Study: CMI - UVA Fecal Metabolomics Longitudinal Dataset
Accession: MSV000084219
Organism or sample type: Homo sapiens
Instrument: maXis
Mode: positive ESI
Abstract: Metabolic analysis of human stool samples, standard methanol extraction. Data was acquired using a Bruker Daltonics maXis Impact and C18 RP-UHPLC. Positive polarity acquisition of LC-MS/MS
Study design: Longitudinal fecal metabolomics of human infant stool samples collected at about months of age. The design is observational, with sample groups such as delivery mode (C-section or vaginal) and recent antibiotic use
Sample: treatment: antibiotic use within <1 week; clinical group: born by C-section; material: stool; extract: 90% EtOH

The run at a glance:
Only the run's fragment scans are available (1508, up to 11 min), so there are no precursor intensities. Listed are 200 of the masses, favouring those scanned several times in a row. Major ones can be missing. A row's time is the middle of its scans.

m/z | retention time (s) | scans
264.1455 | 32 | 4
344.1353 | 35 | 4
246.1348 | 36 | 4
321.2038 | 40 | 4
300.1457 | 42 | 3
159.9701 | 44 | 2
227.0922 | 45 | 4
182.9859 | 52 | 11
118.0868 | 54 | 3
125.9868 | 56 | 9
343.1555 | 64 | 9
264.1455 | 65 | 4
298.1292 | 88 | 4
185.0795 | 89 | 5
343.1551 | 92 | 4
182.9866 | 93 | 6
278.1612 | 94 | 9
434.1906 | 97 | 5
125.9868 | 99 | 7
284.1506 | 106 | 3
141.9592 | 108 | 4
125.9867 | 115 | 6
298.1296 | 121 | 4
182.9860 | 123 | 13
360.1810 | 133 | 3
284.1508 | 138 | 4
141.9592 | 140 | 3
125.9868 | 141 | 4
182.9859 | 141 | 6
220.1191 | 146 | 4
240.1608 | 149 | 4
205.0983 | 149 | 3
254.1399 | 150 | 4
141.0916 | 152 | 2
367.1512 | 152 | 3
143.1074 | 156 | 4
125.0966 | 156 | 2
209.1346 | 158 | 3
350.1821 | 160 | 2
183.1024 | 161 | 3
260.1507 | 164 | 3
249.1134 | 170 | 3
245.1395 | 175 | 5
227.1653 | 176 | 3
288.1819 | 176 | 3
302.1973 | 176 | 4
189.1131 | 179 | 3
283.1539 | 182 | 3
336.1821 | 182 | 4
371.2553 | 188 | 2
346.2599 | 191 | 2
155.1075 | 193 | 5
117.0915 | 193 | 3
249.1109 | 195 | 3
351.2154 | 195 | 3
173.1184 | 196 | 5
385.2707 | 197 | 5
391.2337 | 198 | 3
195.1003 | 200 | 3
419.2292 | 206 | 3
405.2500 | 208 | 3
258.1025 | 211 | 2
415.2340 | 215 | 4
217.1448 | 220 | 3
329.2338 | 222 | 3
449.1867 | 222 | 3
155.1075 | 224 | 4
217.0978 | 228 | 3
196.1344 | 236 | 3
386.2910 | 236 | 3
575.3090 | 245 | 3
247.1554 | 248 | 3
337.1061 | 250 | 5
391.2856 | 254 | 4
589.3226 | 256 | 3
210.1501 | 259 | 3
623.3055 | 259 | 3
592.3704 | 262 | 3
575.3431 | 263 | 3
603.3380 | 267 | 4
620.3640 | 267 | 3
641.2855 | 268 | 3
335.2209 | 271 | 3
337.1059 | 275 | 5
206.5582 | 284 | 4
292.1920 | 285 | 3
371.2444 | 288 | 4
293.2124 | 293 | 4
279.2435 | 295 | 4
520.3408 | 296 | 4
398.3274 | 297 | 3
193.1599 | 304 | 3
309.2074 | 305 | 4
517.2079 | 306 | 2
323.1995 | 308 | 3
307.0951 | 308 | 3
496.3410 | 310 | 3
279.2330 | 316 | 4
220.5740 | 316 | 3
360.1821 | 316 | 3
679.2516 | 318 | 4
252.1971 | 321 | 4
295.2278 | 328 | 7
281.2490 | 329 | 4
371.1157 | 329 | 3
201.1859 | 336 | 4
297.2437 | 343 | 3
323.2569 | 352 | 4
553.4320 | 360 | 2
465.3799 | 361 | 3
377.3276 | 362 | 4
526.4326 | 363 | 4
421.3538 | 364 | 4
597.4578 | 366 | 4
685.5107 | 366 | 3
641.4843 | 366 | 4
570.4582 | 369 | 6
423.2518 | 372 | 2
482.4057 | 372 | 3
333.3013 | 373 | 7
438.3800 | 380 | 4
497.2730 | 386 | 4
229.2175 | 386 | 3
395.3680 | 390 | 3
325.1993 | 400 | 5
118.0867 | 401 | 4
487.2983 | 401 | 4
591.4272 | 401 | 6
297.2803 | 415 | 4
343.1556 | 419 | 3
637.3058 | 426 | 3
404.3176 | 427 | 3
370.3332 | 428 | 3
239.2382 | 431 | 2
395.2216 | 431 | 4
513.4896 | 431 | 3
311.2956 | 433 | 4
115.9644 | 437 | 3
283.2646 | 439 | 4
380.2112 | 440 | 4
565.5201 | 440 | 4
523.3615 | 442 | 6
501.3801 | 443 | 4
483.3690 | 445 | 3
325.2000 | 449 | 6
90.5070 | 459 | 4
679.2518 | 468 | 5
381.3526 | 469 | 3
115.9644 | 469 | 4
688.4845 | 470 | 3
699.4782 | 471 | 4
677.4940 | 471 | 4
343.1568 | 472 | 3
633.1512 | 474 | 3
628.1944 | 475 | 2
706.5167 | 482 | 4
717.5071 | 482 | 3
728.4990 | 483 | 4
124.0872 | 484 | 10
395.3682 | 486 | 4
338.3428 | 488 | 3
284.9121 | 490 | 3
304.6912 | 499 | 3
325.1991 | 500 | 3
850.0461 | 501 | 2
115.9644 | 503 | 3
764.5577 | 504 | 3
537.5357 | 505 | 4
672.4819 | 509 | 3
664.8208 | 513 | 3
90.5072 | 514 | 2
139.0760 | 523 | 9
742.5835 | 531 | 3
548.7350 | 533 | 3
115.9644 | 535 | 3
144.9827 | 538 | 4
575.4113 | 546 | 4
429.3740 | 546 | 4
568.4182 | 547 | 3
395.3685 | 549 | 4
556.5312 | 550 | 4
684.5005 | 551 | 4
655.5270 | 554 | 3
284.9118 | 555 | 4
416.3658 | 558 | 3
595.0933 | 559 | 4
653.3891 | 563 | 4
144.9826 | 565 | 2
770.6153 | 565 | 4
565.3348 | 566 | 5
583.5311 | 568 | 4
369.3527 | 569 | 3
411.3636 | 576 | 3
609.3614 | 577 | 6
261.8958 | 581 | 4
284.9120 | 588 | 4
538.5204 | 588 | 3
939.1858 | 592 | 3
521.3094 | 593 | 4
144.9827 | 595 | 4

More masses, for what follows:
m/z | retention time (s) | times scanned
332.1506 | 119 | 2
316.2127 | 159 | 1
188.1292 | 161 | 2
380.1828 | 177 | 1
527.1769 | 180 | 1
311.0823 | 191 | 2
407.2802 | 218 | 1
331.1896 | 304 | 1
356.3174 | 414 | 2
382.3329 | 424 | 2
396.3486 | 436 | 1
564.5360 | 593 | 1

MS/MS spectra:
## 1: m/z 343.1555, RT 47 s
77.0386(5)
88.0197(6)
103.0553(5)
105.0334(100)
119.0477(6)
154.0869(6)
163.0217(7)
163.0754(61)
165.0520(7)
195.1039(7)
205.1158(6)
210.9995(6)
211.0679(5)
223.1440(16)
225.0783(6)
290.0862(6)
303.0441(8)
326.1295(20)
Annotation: [M+H]+ of C20H22O5; probably Di(propylene glycol) dibenzoate, CC(COCC(C)OC(=O)c1ccccc1)OC(=O)c1ccccc1 or a near isomer.
Annotated peaks:
77.0386 = C6H5+
103.0553 = C8H7+
105.0334 = C7H5O+
163.0754 = C10H11O2+ (loss of C10H12O3)
Ranked candidates for C20H22O5 [M+H]+:
43% Di(propylene glycol) dibenzoate, CC(COCC(C)OC(=O)c1ccccc1)OC(=O)c1ccccc1
9% 3-(2-benzoyloxypropoxy)propyl benzoate, CC(COCCCOC(=O)c1ccccc1)OC(=O)c1ccccc1
8% 2-(2-benzoyloxypropoxy)propyl benzoate, CC(COC(=O)c1ccccc1)OCC(C)OC(=O)c1ccccc1
7% 3-(3-benzoyloxypropoxy)propyl benzoate, O=C(OCCCOCCCOC(=O)c1ccccc1)c1ccccc1
33% none of these

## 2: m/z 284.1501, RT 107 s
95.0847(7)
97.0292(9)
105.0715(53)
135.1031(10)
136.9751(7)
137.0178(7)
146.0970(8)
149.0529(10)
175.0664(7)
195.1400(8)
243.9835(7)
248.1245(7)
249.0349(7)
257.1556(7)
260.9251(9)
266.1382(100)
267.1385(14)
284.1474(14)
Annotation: [M+H]+ of C14H21NO5, probably 3,4,5,6-tetrahydroxy-2-(2-phenylethylamino)hexanal, O=CC(NCCc1ccccc1)C(O)C(O)C(O)CO.
Annotated peaks:
97.0292 = C5H5O2+ (loss of C9H17NO3)
135.1031 = C6H15O3+ (loss of C8H7NO2)
146.0970 = C10H12N+ (loss of C4H10O5)
195.1400 = C12H19O2+ (loss of C2H3NO3)
266.1382 = C14H20NO4+ (loss of H2O)
284.1474 = C14H22NO5+ (precursor)
Ranked candidates for C14H21NO5 [M+H]+:
79% 3,4,5,6-tetrahydroxy-2-(2-phenylethylamino)hexanal, O=CC(NCCc1ccccc1)C(O)C(O)C(O)CO
21% none of these

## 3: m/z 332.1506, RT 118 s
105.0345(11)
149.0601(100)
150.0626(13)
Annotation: Best structure, with high confidence: Diethylene glycol dibenzoate, O=C(OCCOCCOC(=O)c1ccccc1)c1ccccc1 (C18H18O5, [M+NH4]+). Class: Benzene and substituted derivatives.
Annotated peaks:
105.0345 = C7H5O+ benzoyl
149.0601 = C9H9O2+ (loss of C9H13NO3)
Ranked candidates for C18H18O5 [M+NH4]+:
97% Diethylene glycol dibenzoate, O=C(OCCOCCOC(=O)c1ccccc1)c1ccccc1
3% none of these

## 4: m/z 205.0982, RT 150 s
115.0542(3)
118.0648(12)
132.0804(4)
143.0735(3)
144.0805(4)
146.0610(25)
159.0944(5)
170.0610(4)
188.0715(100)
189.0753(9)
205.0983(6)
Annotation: [M+H]+ of Tryptophan (C11H12N2O2); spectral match. NC(Cc1c[nH]c2ccccc12)C(=O)O Alternative with the same formula: O=C(O)CNCc1c[nH]c2ccccc12.
Annotated peaks:
115.0542 = C9H7+ (loss of C2H6N2O2)
118.0648 = C8H8N+ (loss of C3H5NO2)
132.0804 = C9H10N+ (loss of C2H3NO2)
144.0805 = C10H10N+ (loss of CH3NO2)
146.0610 = C9H8NO+ (loss of C2H5NO)
170.0610 = C11H8NO+ (loss of H2O + NH3)
188.0715 = C11H10NO2+ (loss of NH3)
205.0983 = C11H13N2O2+ (precursor)

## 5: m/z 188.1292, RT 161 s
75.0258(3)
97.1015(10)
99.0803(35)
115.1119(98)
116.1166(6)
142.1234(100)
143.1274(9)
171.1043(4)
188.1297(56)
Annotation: Tentatively 2-amino-4-oxononanoic acid, CCCCCC(=O)CC(N)C(=O)O (C9H17NO3, [M+H]+). Class: Carboxylic acids and derivatives.
Annotated peaks:
97.1015 = C7H13+ (loss of C2H5NO3)
99.0803 = C6H11O+ (loss of C3H7NO2)
115.1119 = C7H15O+ (loss of C2H3NO2)
142.1234 = C8H16NO+ (loss of CH2O2)
188.1297 = C9H18NO3+ (precursor)
Ranked candidates for C9H17NO3 [M+H]+:
64% 2-amino-4-oxononanoic acid, CCCCCC(=O)CC(N)C(=O)O
36% none of these

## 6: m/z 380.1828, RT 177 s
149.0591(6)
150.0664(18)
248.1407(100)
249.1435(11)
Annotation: [M+H]+ of C18H25N3O6, probably CCCCCC(=O)Cc1cnc2ccn(C3OC(CO)C(O)C3O)c(=O)n12. Class: Pyrimidine nucleosides.
Annotated peaks:
150.0664 = C7H8N3O+
248.1407 = C13H18N3O2+ (loss of C5H8O4)
Ranked candidates for C18H25N3O6 [M+H]+:
76% CCCCCC(=O)Cc1cnc2ccn(C3OC(CO)C(O)C3O)c(=O)n12
24% none of these

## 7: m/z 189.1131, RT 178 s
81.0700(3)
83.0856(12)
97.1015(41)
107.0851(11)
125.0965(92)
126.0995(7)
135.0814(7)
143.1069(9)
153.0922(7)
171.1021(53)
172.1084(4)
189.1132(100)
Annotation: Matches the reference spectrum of Azelaic acid. Formula C9H16O4, ion [M+H]+, structure O=C(O)CCCCCCCC(=O)O.
Annotated peaks:
83.0856 = C6H11+ (loss of C3H6O4)
97.1015 = C7H13+ (loss of C2H4O4)
107.0851 = C8H11+
125.0965 = C8H13O+ (loss of CH2O2 + H2O)
135.0814 = C9H11O+ (loss of 3 H2O)
143.1069 = C8H15O2+ (loss of CH2O2)
153.0922 = C9H13O2+ (loss of 2 H2O)
171.1021 = C9H15O3+ (loss of H2O)
189.1132 = C9H17O4+ (precursor)

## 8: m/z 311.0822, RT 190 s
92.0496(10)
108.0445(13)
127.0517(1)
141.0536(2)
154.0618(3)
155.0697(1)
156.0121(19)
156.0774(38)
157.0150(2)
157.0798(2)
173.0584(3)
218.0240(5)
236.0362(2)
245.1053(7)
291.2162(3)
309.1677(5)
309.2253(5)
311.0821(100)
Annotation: Level 2: Sulfadimethoxine | C12H14N4O4S | [M+H]+ | c1cc(S(=O)(=O)Nc2cc(OC)nc(OC)n2)ccc1N The spectrum does not separate it from Sulfadoxine (COc1ncnc(NS(=O)(=O)c2ccc(N)cc2)c1OC).
Annotated peaks:
92.0496 = C6H6N+
108.0445 = C6H6NO+
127.0517 = C5H7N2O2+ (loss of C7H8N2O2S)
154.0618 = C6H8N3O2+ (loss of C6H7NO2S)
156.0121 = C6H6NO2S+ (loss of C6H9N3O2)
156.0774 = C6H10N3O2+ (loss of C6H5NO2S)
218.0240 = C6H8N3O4S+ (loss of C6H7N)
245.1053 = C12H13N4O2+ (loss of H2O2S)
311.0821 = C12H15N4O4S+ (precursor)

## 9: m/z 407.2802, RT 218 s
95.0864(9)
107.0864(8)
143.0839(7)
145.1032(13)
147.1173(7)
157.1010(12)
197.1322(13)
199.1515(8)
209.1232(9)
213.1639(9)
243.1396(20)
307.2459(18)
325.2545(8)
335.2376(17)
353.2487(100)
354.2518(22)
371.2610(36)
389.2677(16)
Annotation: [M+H]+ of C24H38O5. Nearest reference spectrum 3-alpha-7-beta-12-keto, C1C(O)CCC2(C)C1CC(O)C1C2CC(=O)C2(C)C(C(C)CCC(=O)O)CCC12; the fit is partial, so an isomer is as likely.
Annotated peaks:
95.0864 = C7H11+
107.0864 = C8H11+
147.1173 = C11H15+
157.1010 = C12H13+
197.1322 = C15H17+
213.1639 = C16H21+ (loss of C8H18O5)
325.2545 = C23H33O+
335.2376 = C24H31O+
353.2487 = C24H33O2+ (loss of 3 H2O)
371.2610 = C24H35O3+ (loss of 2 H2O)
389.2677 = C24H37O4+ (loss of H2O)

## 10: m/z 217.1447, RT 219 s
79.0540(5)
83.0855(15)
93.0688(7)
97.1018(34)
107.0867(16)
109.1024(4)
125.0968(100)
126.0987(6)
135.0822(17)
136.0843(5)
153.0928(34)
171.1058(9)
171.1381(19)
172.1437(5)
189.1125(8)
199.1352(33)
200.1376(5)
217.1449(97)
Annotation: Tentatively azelaic acid monoethyl ester, CCOC(=O)CCCCCCCC(=O)O (C11H20O4, [M+H]+). This scan alone may not settle the call.
Annotated peaks:
79.0540 = C6H7+
83.0855 = C6H11+ (loss of C5H10O4)
97.1018 = C7H13+ (loss of C4H8O4)
107.0867 = C8H11+
109.1024 = C8H13+ (loss of C3H8O4)
125.0968 = C8H13O+ (loss of C3H8O3)
171.1381 = C10H19O2+ (loss of CH2O2)
189.1125 = C9H17O4+ (loss of C2H4)
217.1449 = C11H21O4+ (precursor)
Ranked candidates for C11H20O4 [M+H]+:
61% azelaic acid monoethyl ester, CCOC(=O)CCCCCCCC(=O)O
39% none of these

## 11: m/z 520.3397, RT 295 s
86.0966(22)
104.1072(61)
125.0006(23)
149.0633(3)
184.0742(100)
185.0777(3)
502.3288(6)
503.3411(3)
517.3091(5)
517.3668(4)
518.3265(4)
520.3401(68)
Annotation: Fragments are those of a lysophosphatidylcholine. Mass fits LPC 18:2, C26H50NO7P, as [M+H]+.
Annotated peaks:
86.0966 = C5H12N+
104.1072 = C5H14NO+
125.0006 = C2H6O4P+
184.0742 = C5H15NO4P+
502.3288 = C26H49NO6P+ (loss of H2O)
520.3401 = C26H51NO7P+ (precursor)

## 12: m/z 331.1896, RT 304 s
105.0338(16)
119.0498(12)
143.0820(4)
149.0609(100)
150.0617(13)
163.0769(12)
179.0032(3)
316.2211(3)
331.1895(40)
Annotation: Tentatively 2-(2-heptoxyethoxy)ethyl benzoate, CCCCCCCOCCOCCOC(=O)c1ccccc1 (C18H28O4, [M+Na]+).
Annotated peaks:
105.0338 = C7H5O+
119.0498 = C8H7O+
149.0609 = C9H9O2+ (loss of C9H19NaO2)
163.0769 = C10H11O2+ (loss of C8H17NaO2)
331.1895 = C18H28NaO4+ (precursor)
Ranked candidates for C18H28O4 [M+Na]+:
55% 2-(2-heptoxyethoxy)ethyl benzoate, CCCCCCCOCCOCCOC(=O)c1ccccc1
45% none of these

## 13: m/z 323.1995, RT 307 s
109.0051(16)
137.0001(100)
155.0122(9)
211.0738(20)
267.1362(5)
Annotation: [M+H]+ of C15H31O5P, probably butyl 3-dibutoxyphosphorylpropanoate, CCCCOC(=O)CCP(=O)(OCCCC)OCCCC. Class: Organic phosphonic acids and derivatives.
Annotated peaks:
109.0051 = C2H6O3P+
137.0001 = C3H6O4P+ (loss of C12H26O)
211.0738 = C7H16O5P+ (loss of C8H16)
267.1362 = C11H24O5P+ (loss of C4H8)
Ranked candidates for C15H31O5P [M+H]+:
72% butyl 3-dibutoxyphosphorylpropanoate, CCCCOC(=O)CCP(=O)(OCCCC)OCCCC
28% none of these

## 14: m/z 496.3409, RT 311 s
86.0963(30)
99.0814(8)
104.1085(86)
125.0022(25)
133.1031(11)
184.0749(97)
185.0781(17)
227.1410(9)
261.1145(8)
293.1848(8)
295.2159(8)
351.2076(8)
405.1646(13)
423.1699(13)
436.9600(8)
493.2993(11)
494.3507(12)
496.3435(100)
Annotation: Lipid: LPC 16:0 (C24H50NO7P, [M+H]+). Branching and the place of the chain on the backbone are not determined.
Annotated peaks:
86.0963 = C5H12N+
99.0814 = C6H11O+
104.1085 = C5H14NO+
184.0749 = C5H15NO4P+
227.1410 = C9H24O4P+
496.3435 = C24H51NO7P+ (precursor)

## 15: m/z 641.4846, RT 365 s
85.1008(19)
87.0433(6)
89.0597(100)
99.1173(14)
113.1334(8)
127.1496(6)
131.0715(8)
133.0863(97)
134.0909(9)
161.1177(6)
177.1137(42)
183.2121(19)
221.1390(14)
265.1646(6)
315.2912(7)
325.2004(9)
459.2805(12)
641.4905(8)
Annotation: [M+H]+ of C33H68O11; a weak lead is C13-Alcohol-10-ethoxylate, CCCCCCCCCCCCCOCCOCCOCCOCCOCCOCCOCCOCCOCCOCCO or something close to it.
Annotated peaks:
85.1008 = C6H13+
89.0597 = C4H9O2+
99.1173 = C7H15+
113.1334 = C8H17+
127.1496 = C9H19+
131.0715 = C6H11O3+
133.0863 = C6H13O3+
161.1177 = C8H17O3+
177.1137 = C8H17O4+
183.2121 = C13H27+
221.1390 = C10H21O5+
265.1646 = C12H25O6+
315.2912 = C19H39O3+
325.2004 = C18H29O5+
459.2805 = C20H43O11+ (loss of C13H26)
641.4905 = C33H69O11+ (precursor)
Ranked candidates for C33H68O11 [M+H]+:
34% C13-Alcohol-10-ethoxylate, CCCCCCCCCCCCCOCCOCCOCCOCCOCCOCCOCCOCCOCCOCCO
3% CC(C)CCCCCCCCCCOCCOCCOCCOCCOCCOCCOCCOCCOCCOCCO
63% none of these

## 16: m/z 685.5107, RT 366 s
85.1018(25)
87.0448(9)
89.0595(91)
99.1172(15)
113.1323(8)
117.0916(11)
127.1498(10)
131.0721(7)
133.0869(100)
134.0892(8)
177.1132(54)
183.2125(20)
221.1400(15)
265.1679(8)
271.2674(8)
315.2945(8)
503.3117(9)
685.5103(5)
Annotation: [M+H]+ of C35H72O12; a weak lead is CCCCCCCCCCCCCOCCOCCOCCOCCOCCOCCOCCOCCOCCOCCOCCO or something close to it. Class: Organooxygen compounds.
Annotated peaks:
85.1018 = C6H13+
87.0448 = C4H7O2+
89.0595 = C4H9O2+
99.1172 = C7H15+
113.1323 = C8H17+
117.0916 = C6H13O2+
133.0869 = C6H13O3+
177.1132 = C8H17O4+
183.2125 = C13H27+
221.1400 = C10H21O5+
685.5103 = C35H73O12+ (precursor)
Ranked candidates for C35H72O12 [M+H]+:
37% CCCCCCCCCCCCCOCCOCCOCCOCCOCCOCCOCCOCCOCCOCCOCCO
4% CC(C)CCCCCCCCCCOCCOCCOCCOCCOCCOCCOCCOCCOCCOCCOCCO
59% none of these

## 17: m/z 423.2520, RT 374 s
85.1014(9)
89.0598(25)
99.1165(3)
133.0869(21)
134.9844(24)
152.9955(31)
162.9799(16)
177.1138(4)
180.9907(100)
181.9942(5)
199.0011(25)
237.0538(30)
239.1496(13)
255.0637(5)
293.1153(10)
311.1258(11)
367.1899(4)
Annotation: [M+H]+ of C20H39O7P, probably dibutyl 2-dibutoxyphosphorylbutanedioate, CCCCOC(=O)CC(C(=O)OCCCC)P(=O)(OCCCC)OCCCC.
Annotated peaks:
85.1014 = C6H13+
89.0598 = C4H9O2+
133.0869 = C6H13O3+
134.9844 = C3H4O4P+
152.9955 = C3H6O5P+
162.9799 = C4H4O5P+
177.1138 = C8H17O4+
180.9907 = C4H6O6P+
199.0011 = C4H8O7P+
237.0538 = C8H14O6P+ (loss of C12H26O)
255.0637 = C8H16O7P+ (loss of C12H24)
293.1153 = C12H22O6P+ (loss of C8H18O)
311.1258 = C12H24O7P+ (loss of C8H16)
367.1899 = C16H32O7P+ (loss of C4H8)
Ranked candidates for C20H39O7P [M+H]+:
75% dibutyl 2-dibutoxyphosphorylbutanedioate, CCCCOC(=O)CC(C(=O)OCCCC)P(=O)(OCCCC)OCCCC
25% none of these

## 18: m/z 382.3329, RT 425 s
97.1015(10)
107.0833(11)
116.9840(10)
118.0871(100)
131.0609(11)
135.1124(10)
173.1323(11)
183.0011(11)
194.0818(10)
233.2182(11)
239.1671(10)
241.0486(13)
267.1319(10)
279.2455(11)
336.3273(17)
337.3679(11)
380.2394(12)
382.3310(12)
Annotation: A weak lead: FA 18:1 amide of valine, C23H43NO3, [M+H]+.
Annotated peaks:
97.1015 = C7H13+
118.0871 = C5H12NO2+
173.1323 = C13H17+
336.3273 = C22H42NO+ (loss of CH2O2)
382.3310 = C23H44NO3+ (precursor)

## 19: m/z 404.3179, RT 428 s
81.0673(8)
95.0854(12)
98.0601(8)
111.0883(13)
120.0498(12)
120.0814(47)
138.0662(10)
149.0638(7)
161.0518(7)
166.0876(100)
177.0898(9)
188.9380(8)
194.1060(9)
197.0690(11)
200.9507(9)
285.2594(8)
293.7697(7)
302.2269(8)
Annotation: Appears at about the same time as scan 18, and the two masses fit one molecule, C23H43NO3, as [M+H]+ there and [M+Na]+ here. From this scan alone: [M+H]+ of C25H41NO3; probably Phe-C16:0, CCCCCCCCCCCCCCCC(=O)NC(Cc1ccccc1)C(=O)O or a near isomer.
Annotated peaks:
95.0854 = C7H11+
98.0601 = C5H8NO+
120.0814 = C8H10N+
166.0876 = C9H12NO2+
285.2594 = C21H33+ (loss of C4H9NO3)
Ranked candidates for C25H41NO3 [M+H]+:
32% Phe-C16:0, CCCCCCCCCCCCCCCC(=O)NC(Cc1ccccc1)C(=O)O
68% none of these

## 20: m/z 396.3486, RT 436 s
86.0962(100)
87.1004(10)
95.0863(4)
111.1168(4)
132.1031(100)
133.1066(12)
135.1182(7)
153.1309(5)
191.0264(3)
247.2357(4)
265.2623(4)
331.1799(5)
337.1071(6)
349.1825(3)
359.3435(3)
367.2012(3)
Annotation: A weak lead: FA 18:1 amide of leucine, C24H45NO3, [M+H]+. This scan alone may not settle the call.
Annotated peaks:
86.0962 = C5H12N+
132.1031 = C6H14NO2+
135.1182 = C10H15+

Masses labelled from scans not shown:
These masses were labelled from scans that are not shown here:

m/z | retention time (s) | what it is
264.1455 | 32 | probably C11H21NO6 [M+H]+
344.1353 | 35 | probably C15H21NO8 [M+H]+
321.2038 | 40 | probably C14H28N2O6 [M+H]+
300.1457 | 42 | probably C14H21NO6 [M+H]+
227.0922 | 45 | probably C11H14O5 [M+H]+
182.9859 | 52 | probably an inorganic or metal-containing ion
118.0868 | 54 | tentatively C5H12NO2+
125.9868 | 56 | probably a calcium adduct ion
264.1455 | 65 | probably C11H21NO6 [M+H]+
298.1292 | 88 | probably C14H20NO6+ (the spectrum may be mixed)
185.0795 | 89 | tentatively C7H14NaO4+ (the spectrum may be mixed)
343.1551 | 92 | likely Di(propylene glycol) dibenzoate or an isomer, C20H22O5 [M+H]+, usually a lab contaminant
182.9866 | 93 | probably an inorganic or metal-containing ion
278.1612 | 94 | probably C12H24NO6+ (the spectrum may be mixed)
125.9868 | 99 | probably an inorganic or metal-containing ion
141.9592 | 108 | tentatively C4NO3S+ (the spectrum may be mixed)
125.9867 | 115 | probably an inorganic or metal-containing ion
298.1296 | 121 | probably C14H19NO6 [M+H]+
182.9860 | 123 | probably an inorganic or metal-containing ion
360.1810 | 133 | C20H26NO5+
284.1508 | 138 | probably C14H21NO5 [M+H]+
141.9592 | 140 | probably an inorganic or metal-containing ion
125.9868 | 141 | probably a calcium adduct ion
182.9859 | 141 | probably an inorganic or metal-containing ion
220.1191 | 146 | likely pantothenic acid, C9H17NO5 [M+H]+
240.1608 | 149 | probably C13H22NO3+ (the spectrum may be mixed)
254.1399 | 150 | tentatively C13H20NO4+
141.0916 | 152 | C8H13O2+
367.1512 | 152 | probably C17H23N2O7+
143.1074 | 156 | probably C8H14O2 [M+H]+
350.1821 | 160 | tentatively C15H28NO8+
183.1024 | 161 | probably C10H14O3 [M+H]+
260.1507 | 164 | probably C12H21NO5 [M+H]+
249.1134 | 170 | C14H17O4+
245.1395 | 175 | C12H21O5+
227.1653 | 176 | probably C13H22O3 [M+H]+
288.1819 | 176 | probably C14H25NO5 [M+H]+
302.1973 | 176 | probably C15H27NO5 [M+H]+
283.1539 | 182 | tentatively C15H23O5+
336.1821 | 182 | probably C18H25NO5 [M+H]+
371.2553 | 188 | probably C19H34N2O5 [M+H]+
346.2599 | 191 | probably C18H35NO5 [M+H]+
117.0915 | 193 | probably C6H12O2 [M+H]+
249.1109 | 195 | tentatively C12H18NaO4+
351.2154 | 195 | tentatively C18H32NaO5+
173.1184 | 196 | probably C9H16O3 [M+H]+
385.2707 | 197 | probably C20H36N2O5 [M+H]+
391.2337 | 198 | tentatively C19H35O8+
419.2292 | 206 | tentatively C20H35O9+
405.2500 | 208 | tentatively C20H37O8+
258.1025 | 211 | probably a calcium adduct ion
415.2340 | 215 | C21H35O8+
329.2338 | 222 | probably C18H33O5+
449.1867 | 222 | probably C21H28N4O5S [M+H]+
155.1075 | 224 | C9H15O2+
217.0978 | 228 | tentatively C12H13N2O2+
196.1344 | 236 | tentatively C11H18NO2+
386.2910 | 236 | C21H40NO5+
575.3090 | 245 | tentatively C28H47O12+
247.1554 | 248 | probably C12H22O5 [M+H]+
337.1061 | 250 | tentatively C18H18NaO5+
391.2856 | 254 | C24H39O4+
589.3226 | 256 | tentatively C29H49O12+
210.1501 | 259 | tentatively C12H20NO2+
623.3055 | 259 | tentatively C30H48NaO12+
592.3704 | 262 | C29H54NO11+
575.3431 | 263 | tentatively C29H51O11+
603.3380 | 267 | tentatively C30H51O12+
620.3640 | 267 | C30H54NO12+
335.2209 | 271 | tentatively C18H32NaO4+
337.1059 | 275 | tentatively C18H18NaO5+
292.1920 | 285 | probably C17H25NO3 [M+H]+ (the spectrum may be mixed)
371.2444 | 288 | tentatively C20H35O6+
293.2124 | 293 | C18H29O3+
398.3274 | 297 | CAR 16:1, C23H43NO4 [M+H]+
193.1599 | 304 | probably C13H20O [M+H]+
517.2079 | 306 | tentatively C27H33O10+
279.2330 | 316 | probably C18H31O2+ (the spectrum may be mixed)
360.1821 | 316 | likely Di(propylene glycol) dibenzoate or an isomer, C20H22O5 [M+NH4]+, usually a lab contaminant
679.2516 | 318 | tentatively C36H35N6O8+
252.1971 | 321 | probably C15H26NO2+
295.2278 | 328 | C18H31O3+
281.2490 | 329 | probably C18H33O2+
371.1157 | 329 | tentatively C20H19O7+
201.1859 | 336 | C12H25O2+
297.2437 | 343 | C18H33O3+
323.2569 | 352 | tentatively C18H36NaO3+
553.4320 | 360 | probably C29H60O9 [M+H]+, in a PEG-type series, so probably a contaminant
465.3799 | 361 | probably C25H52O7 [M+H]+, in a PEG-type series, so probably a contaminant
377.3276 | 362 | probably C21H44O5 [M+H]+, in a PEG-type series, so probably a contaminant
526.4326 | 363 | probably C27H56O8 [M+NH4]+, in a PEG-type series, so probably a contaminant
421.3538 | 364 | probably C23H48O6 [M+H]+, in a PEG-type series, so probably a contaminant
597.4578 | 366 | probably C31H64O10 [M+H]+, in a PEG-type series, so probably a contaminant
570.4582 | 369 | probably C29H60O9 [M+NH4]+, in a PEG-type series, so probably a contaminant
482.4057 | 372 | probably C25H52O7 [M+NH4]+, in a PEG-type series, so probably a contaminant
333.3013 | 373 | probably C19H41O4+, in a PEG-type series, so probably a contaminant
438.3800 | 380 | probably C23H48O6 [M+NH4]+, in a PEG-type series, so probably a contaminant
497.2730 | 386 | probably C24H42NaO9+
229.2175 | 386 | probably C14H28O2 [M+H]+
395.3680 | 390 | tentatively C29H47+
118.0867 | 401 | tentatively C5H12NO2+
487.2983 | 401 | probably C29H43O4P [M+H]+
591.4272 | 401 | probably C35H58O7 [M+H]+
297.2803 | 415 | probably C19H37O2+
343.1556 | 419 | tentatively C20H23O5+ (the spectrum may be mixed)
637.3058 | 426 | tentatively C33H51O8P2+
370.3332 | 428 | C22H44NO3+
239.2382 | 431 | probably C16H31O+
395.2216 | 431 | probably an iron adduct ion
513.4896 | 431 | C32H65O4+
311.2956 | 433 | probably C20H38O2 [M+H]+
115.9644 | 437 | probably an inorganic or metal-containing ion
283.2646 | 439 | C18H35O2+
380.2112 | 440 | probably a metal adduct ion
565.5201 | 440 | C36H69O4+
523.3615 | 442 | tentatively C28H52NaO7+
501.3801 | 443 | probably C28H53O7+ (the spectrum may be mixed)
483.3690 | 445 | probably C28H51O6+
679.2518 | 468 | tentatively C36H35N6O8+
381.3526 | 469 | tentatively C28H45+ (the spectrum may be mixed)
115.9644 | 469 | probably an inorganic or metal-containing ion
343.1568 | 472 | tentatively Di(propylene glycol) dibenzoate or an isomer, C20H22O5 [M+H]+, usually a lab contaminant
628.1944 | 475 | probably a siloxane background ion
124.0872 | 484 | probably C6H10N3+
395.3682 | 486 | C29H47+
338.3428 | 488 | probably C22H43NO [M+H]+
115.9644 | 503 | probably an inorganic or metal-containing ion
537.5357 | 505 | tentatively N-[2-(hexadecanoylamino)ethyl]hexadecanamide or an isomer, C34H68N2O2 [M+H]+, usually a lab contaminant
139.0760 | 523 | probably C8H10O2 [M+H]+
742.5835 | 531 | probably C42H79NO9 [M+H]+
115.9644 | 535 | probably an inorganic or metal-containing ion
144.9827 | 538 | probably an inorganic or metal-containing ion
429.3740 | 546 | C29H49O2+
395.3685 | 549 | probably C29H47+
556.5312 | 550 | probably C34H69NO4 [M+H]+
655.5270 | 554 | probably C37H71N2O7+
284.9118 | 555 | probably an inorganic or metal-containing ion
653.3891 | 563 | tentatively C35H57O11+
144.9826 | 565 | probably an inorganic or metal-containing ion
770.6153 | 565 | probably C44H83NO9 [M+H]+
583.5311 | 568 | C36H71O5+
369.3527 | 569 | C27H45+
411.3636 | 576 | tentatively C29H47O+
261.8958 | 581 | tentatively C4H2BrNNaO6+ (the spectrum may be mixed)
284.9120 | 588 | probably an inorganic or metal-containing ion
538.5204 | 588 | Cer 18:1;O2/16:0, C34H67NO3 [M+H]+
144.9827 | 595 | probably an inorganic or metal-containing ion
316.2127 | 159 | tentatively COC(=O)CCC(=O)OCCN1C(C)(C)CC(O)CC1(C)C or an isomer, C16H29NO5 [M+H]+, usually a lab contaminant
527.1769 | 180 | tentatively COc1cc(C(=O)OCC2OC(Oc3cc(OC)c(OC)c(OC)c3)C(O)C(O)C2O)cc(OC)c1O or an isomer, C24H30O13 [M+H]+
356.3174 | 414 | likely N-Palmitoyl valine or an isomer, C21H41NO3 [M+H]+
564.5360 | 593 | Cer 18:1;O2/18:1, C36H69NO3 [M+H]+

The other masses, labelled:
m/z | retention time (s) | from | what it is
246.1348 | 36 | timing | probably [M+H-H2O]+ of the molecule that gives 264.1455 (C11H21NO6)
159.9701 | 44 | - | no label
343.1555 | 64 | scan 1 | likely Di(propylene glycol) dibenzoate or an isomer, C20H22O5 [M+H]+, usually a lab contaminant
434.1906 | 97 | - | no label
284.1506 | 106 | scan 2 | likely 3,4,5,6-tetrahydroxy-2-(2-phenylethylamino)hexanal, C14H21NO5 [M+H]+
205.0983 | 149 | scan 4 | putatively Tryptophan or an isomer, C11H12N2O2 [M+H]+
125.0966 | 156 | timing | probably [M+H-H2O]+ of the molecule that gives 143.1074 (C8H14O2)
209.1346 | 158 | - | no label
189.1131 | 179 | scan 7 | putatively Azelaic acid, C9H16O4 [M+H]+
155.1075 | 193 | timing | probably [M+H-H2O]+ of the molecule that gives 173.1184 (C9H16O3)
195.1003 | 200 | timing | probably [M+Na]+ of the molecule that gives 173.1184 (C9H16O3)
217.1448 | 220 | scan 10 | tentatively azelaic acid monoethyl ester, C11H20O4 [M+H]+
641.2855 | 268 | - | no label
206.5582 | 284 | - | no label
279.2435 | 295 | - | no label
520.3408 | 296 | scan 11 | LPC 18:2, C26H50NO7P [M+H]+
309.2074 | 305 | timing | probably [M+H]+ of the molecule that gives 331.1896 (tentatively 2-(2-heptoxyethoxy)ethyl benzoate), usually a lab contaminant
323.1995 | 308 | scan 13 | likely butyl 3-dibutoxyphosphorylpropanoate, C15H31O5P [M+H]+, usually a lab contaminant
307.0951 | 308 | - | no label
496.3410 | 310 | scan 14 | LPC 16:0, C24H50NO7P [M+H]+
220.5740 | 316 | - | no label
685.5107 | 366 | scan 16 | tentatively CCCCCCCCCCCCCOCCOCCOCCOCCOCCOCCOCCOCCOCCOCCOCCO or an isomer, C35H72O12 [M+H]+, usually a lab contaminant
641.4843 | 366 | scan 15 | tentatively C13-Alcohol-10-ethoxylate or an isomer, C33H68O11 [M+H]+, usually a lab contaminant
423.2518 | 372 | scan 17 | likely dibutyl 2-dibutoxyphosphorylbutanedioate, C20H39O7P [M+H]+, usually a lab contaminant
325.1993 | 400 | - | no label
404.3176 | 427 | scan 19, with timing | likely Phe-C16:0 or an isomer, C25H41NO3 [M+H]+, though it may just be [M+Na]+ of the molecule that gives 382.3329 (tentatively FA 18:1 amide of valine)
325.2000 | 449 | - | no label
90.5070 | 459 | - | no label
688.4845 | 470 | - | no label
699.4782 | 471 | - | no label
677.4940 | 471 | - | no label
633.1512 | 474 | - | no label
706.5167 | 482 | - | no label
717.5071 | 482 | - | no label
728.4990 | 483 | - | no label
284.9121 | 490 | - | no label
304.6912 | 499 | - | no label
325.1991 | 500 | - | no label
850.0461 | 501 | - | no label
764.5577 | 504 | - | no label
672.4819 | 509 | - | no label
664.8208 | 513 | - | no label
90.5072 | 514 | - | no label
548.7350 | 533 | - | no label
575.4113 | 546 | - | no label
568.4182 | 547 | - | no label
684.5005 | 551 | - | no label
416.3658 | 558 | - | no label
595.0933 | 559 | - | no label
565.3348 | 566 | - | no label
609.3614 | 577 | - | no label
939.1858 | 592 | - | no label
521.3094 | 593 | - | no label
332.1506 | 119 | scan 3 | Diethylene glycol dibenzoate, C18H18O5 [M+NH4]+, usually a lab contaminant
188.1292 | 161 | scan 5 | tentatively 2-amino-4-oxononanoic acid, C9H17NO3 [M+H]+
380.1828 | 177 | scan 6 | likely CCCCCC(=O)Cc1cnc2ccn(C3OC(CO)C(O)C3O)c(=O)n12, C18H25N3O6 [M+H]+
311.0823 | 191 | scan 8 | putatively Sulfadimethoxine or an isomer, C12H14N4O4S [M+H]+, often an added standard
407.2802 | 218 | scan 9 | tentatively 3-alpha-7-beta-12-keto or an isomer, C24H38O5 [M+H]+
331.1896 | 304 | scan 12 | tentatively 2-(2-heptoxyethoxy)ethyl benzoate, C18H28O4 [M+Na]+, usually a lab contaminant
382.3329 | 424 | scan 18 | tentatively FA 18:1 amide of valine, C23H43NO3 [M+H]+
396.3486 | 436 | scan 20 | tentatively FA 18:1 amide of leucine, C24H45NO3 [M+H]+

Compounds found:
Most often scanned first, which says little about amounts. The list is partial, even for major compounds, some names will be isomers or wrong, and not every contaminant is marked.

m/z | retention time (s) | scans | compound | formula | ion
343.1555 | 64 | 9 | likely Di(propylene glycol) dibenzoate or an isomer, usually a lab contaminant | C20H22O5 | [M+H]+
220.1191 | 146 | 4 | likely pantothenic acid | C9H17NO5 | [M+H]+
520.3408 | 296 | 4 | LPC 18:2 | C26H50NO7P | [M+H]+
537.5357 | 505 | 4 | tentatively N-[2-(hexadecanoylamino)ethyl]hexadecanamide or an isomer, usually a lab contaminant | C34H68N2O2 | [M+H]+
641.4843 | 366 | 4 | tentatively C13-Alcohol-10-ethoxylate or an isomer, usually a lab contaminant | C33H68O11 | [M+H]+
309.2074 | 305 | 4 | tentatively 2-(2-heptoxyethoxy)ethyl benzoate, usually a lab contaminant | C18H28O4 | probably [M+H]+
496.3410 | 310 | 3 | LPC 16:0 | C24H50NO7P | [M+H]+
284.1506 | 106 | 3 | likely 3,4,5,6-tetrahydroxy-2-(2-phenylethylamino)hexanal | C14H21NO5 | [M+H]+
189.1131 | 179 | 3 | putatively Azelaic acid | C9H16O4 | [M+H]+
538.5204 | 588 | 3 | Cer 18:1;O2/16:0 | C34H67NO3 | [M+H]+
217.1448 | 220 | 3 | tentatively azelaic acid monoethyl ester | C11H20O4 | [M+H]+
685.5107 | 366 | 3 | tentatively CCCCCCCCCCCCCOCCOCCOCCOCCOCCOCCOCCOCCOCCOCCOCCO or an isomer, usually a lab contaminant | C35H72O12 | [M+H]+
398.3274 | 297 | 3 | CAR 16:1 | C23H43NO4 | [M+H]+
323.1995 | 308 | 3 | likely butyl 3-dibutoxyphosphorylpropanoate, usually a lab contaminant | C15H31O5P | [M+H]+
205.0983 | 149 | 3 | putatively Tryptophan or an isomer | C11H12N2O2 | [M+H]+
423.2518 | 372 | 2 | likely dibutyl 2-dibutoxyphosphorylbutanedioate, usually a lab contaminant | C20H39O7P | [M+H]+
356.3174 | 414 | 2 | likely N-Palmitoyl valine or an isomer | C21H41NO3 | [M+H]+
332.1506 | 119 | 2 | Diethylene glycol dibenzoate, usually a lab contaminant | C18H18O5 | [M+NH4]+
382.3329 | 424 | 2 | tentatively FA 18:1 amide of valine | C23H43NO3 | [M+H]+
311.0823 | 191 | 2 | putatively Sulfadimethoxine or an isomer, often an added standard | C12H14N4O4S | [M+H]+
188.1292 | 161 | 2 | tentatively 2-amino-4-oxononanoic acid | C9H17NO3 | [M+H]+
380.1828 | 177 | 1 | likely CCCCCC(=O)Cc1cnc2ccn(C3OC(CO)C(O)C3O)c(=O)n12 | C18H25N3O6 | [M+H]+
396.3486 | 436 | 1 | tentatively FA 18:1 amide of leucine | C24H45NO3 | [M+H]+
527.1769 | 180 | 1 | tentatively COc1cc(C(=O)OCC2OC(Oc3cc(OC)c(OC)c(OC)c3)C(O)C(O)C2O)cc(OC)c1O or an isomer | C24H30O13 | [M+H]+
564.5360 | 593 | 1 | Cer 18:1;O2/18:1 | C36H69NO3 | [M+H]+
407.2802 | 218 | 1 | tentatively 3-alpha-7-beta-12-keto or an isomer | C24H38O5 | [M+H]+
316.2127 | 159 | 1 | tentatively COC(=O)CCC(=O)OCCN1C(C)(C)CC(O)CC1(C)C or an isomer, usually a lab contaminant | C16H29NO5 | [M+H]+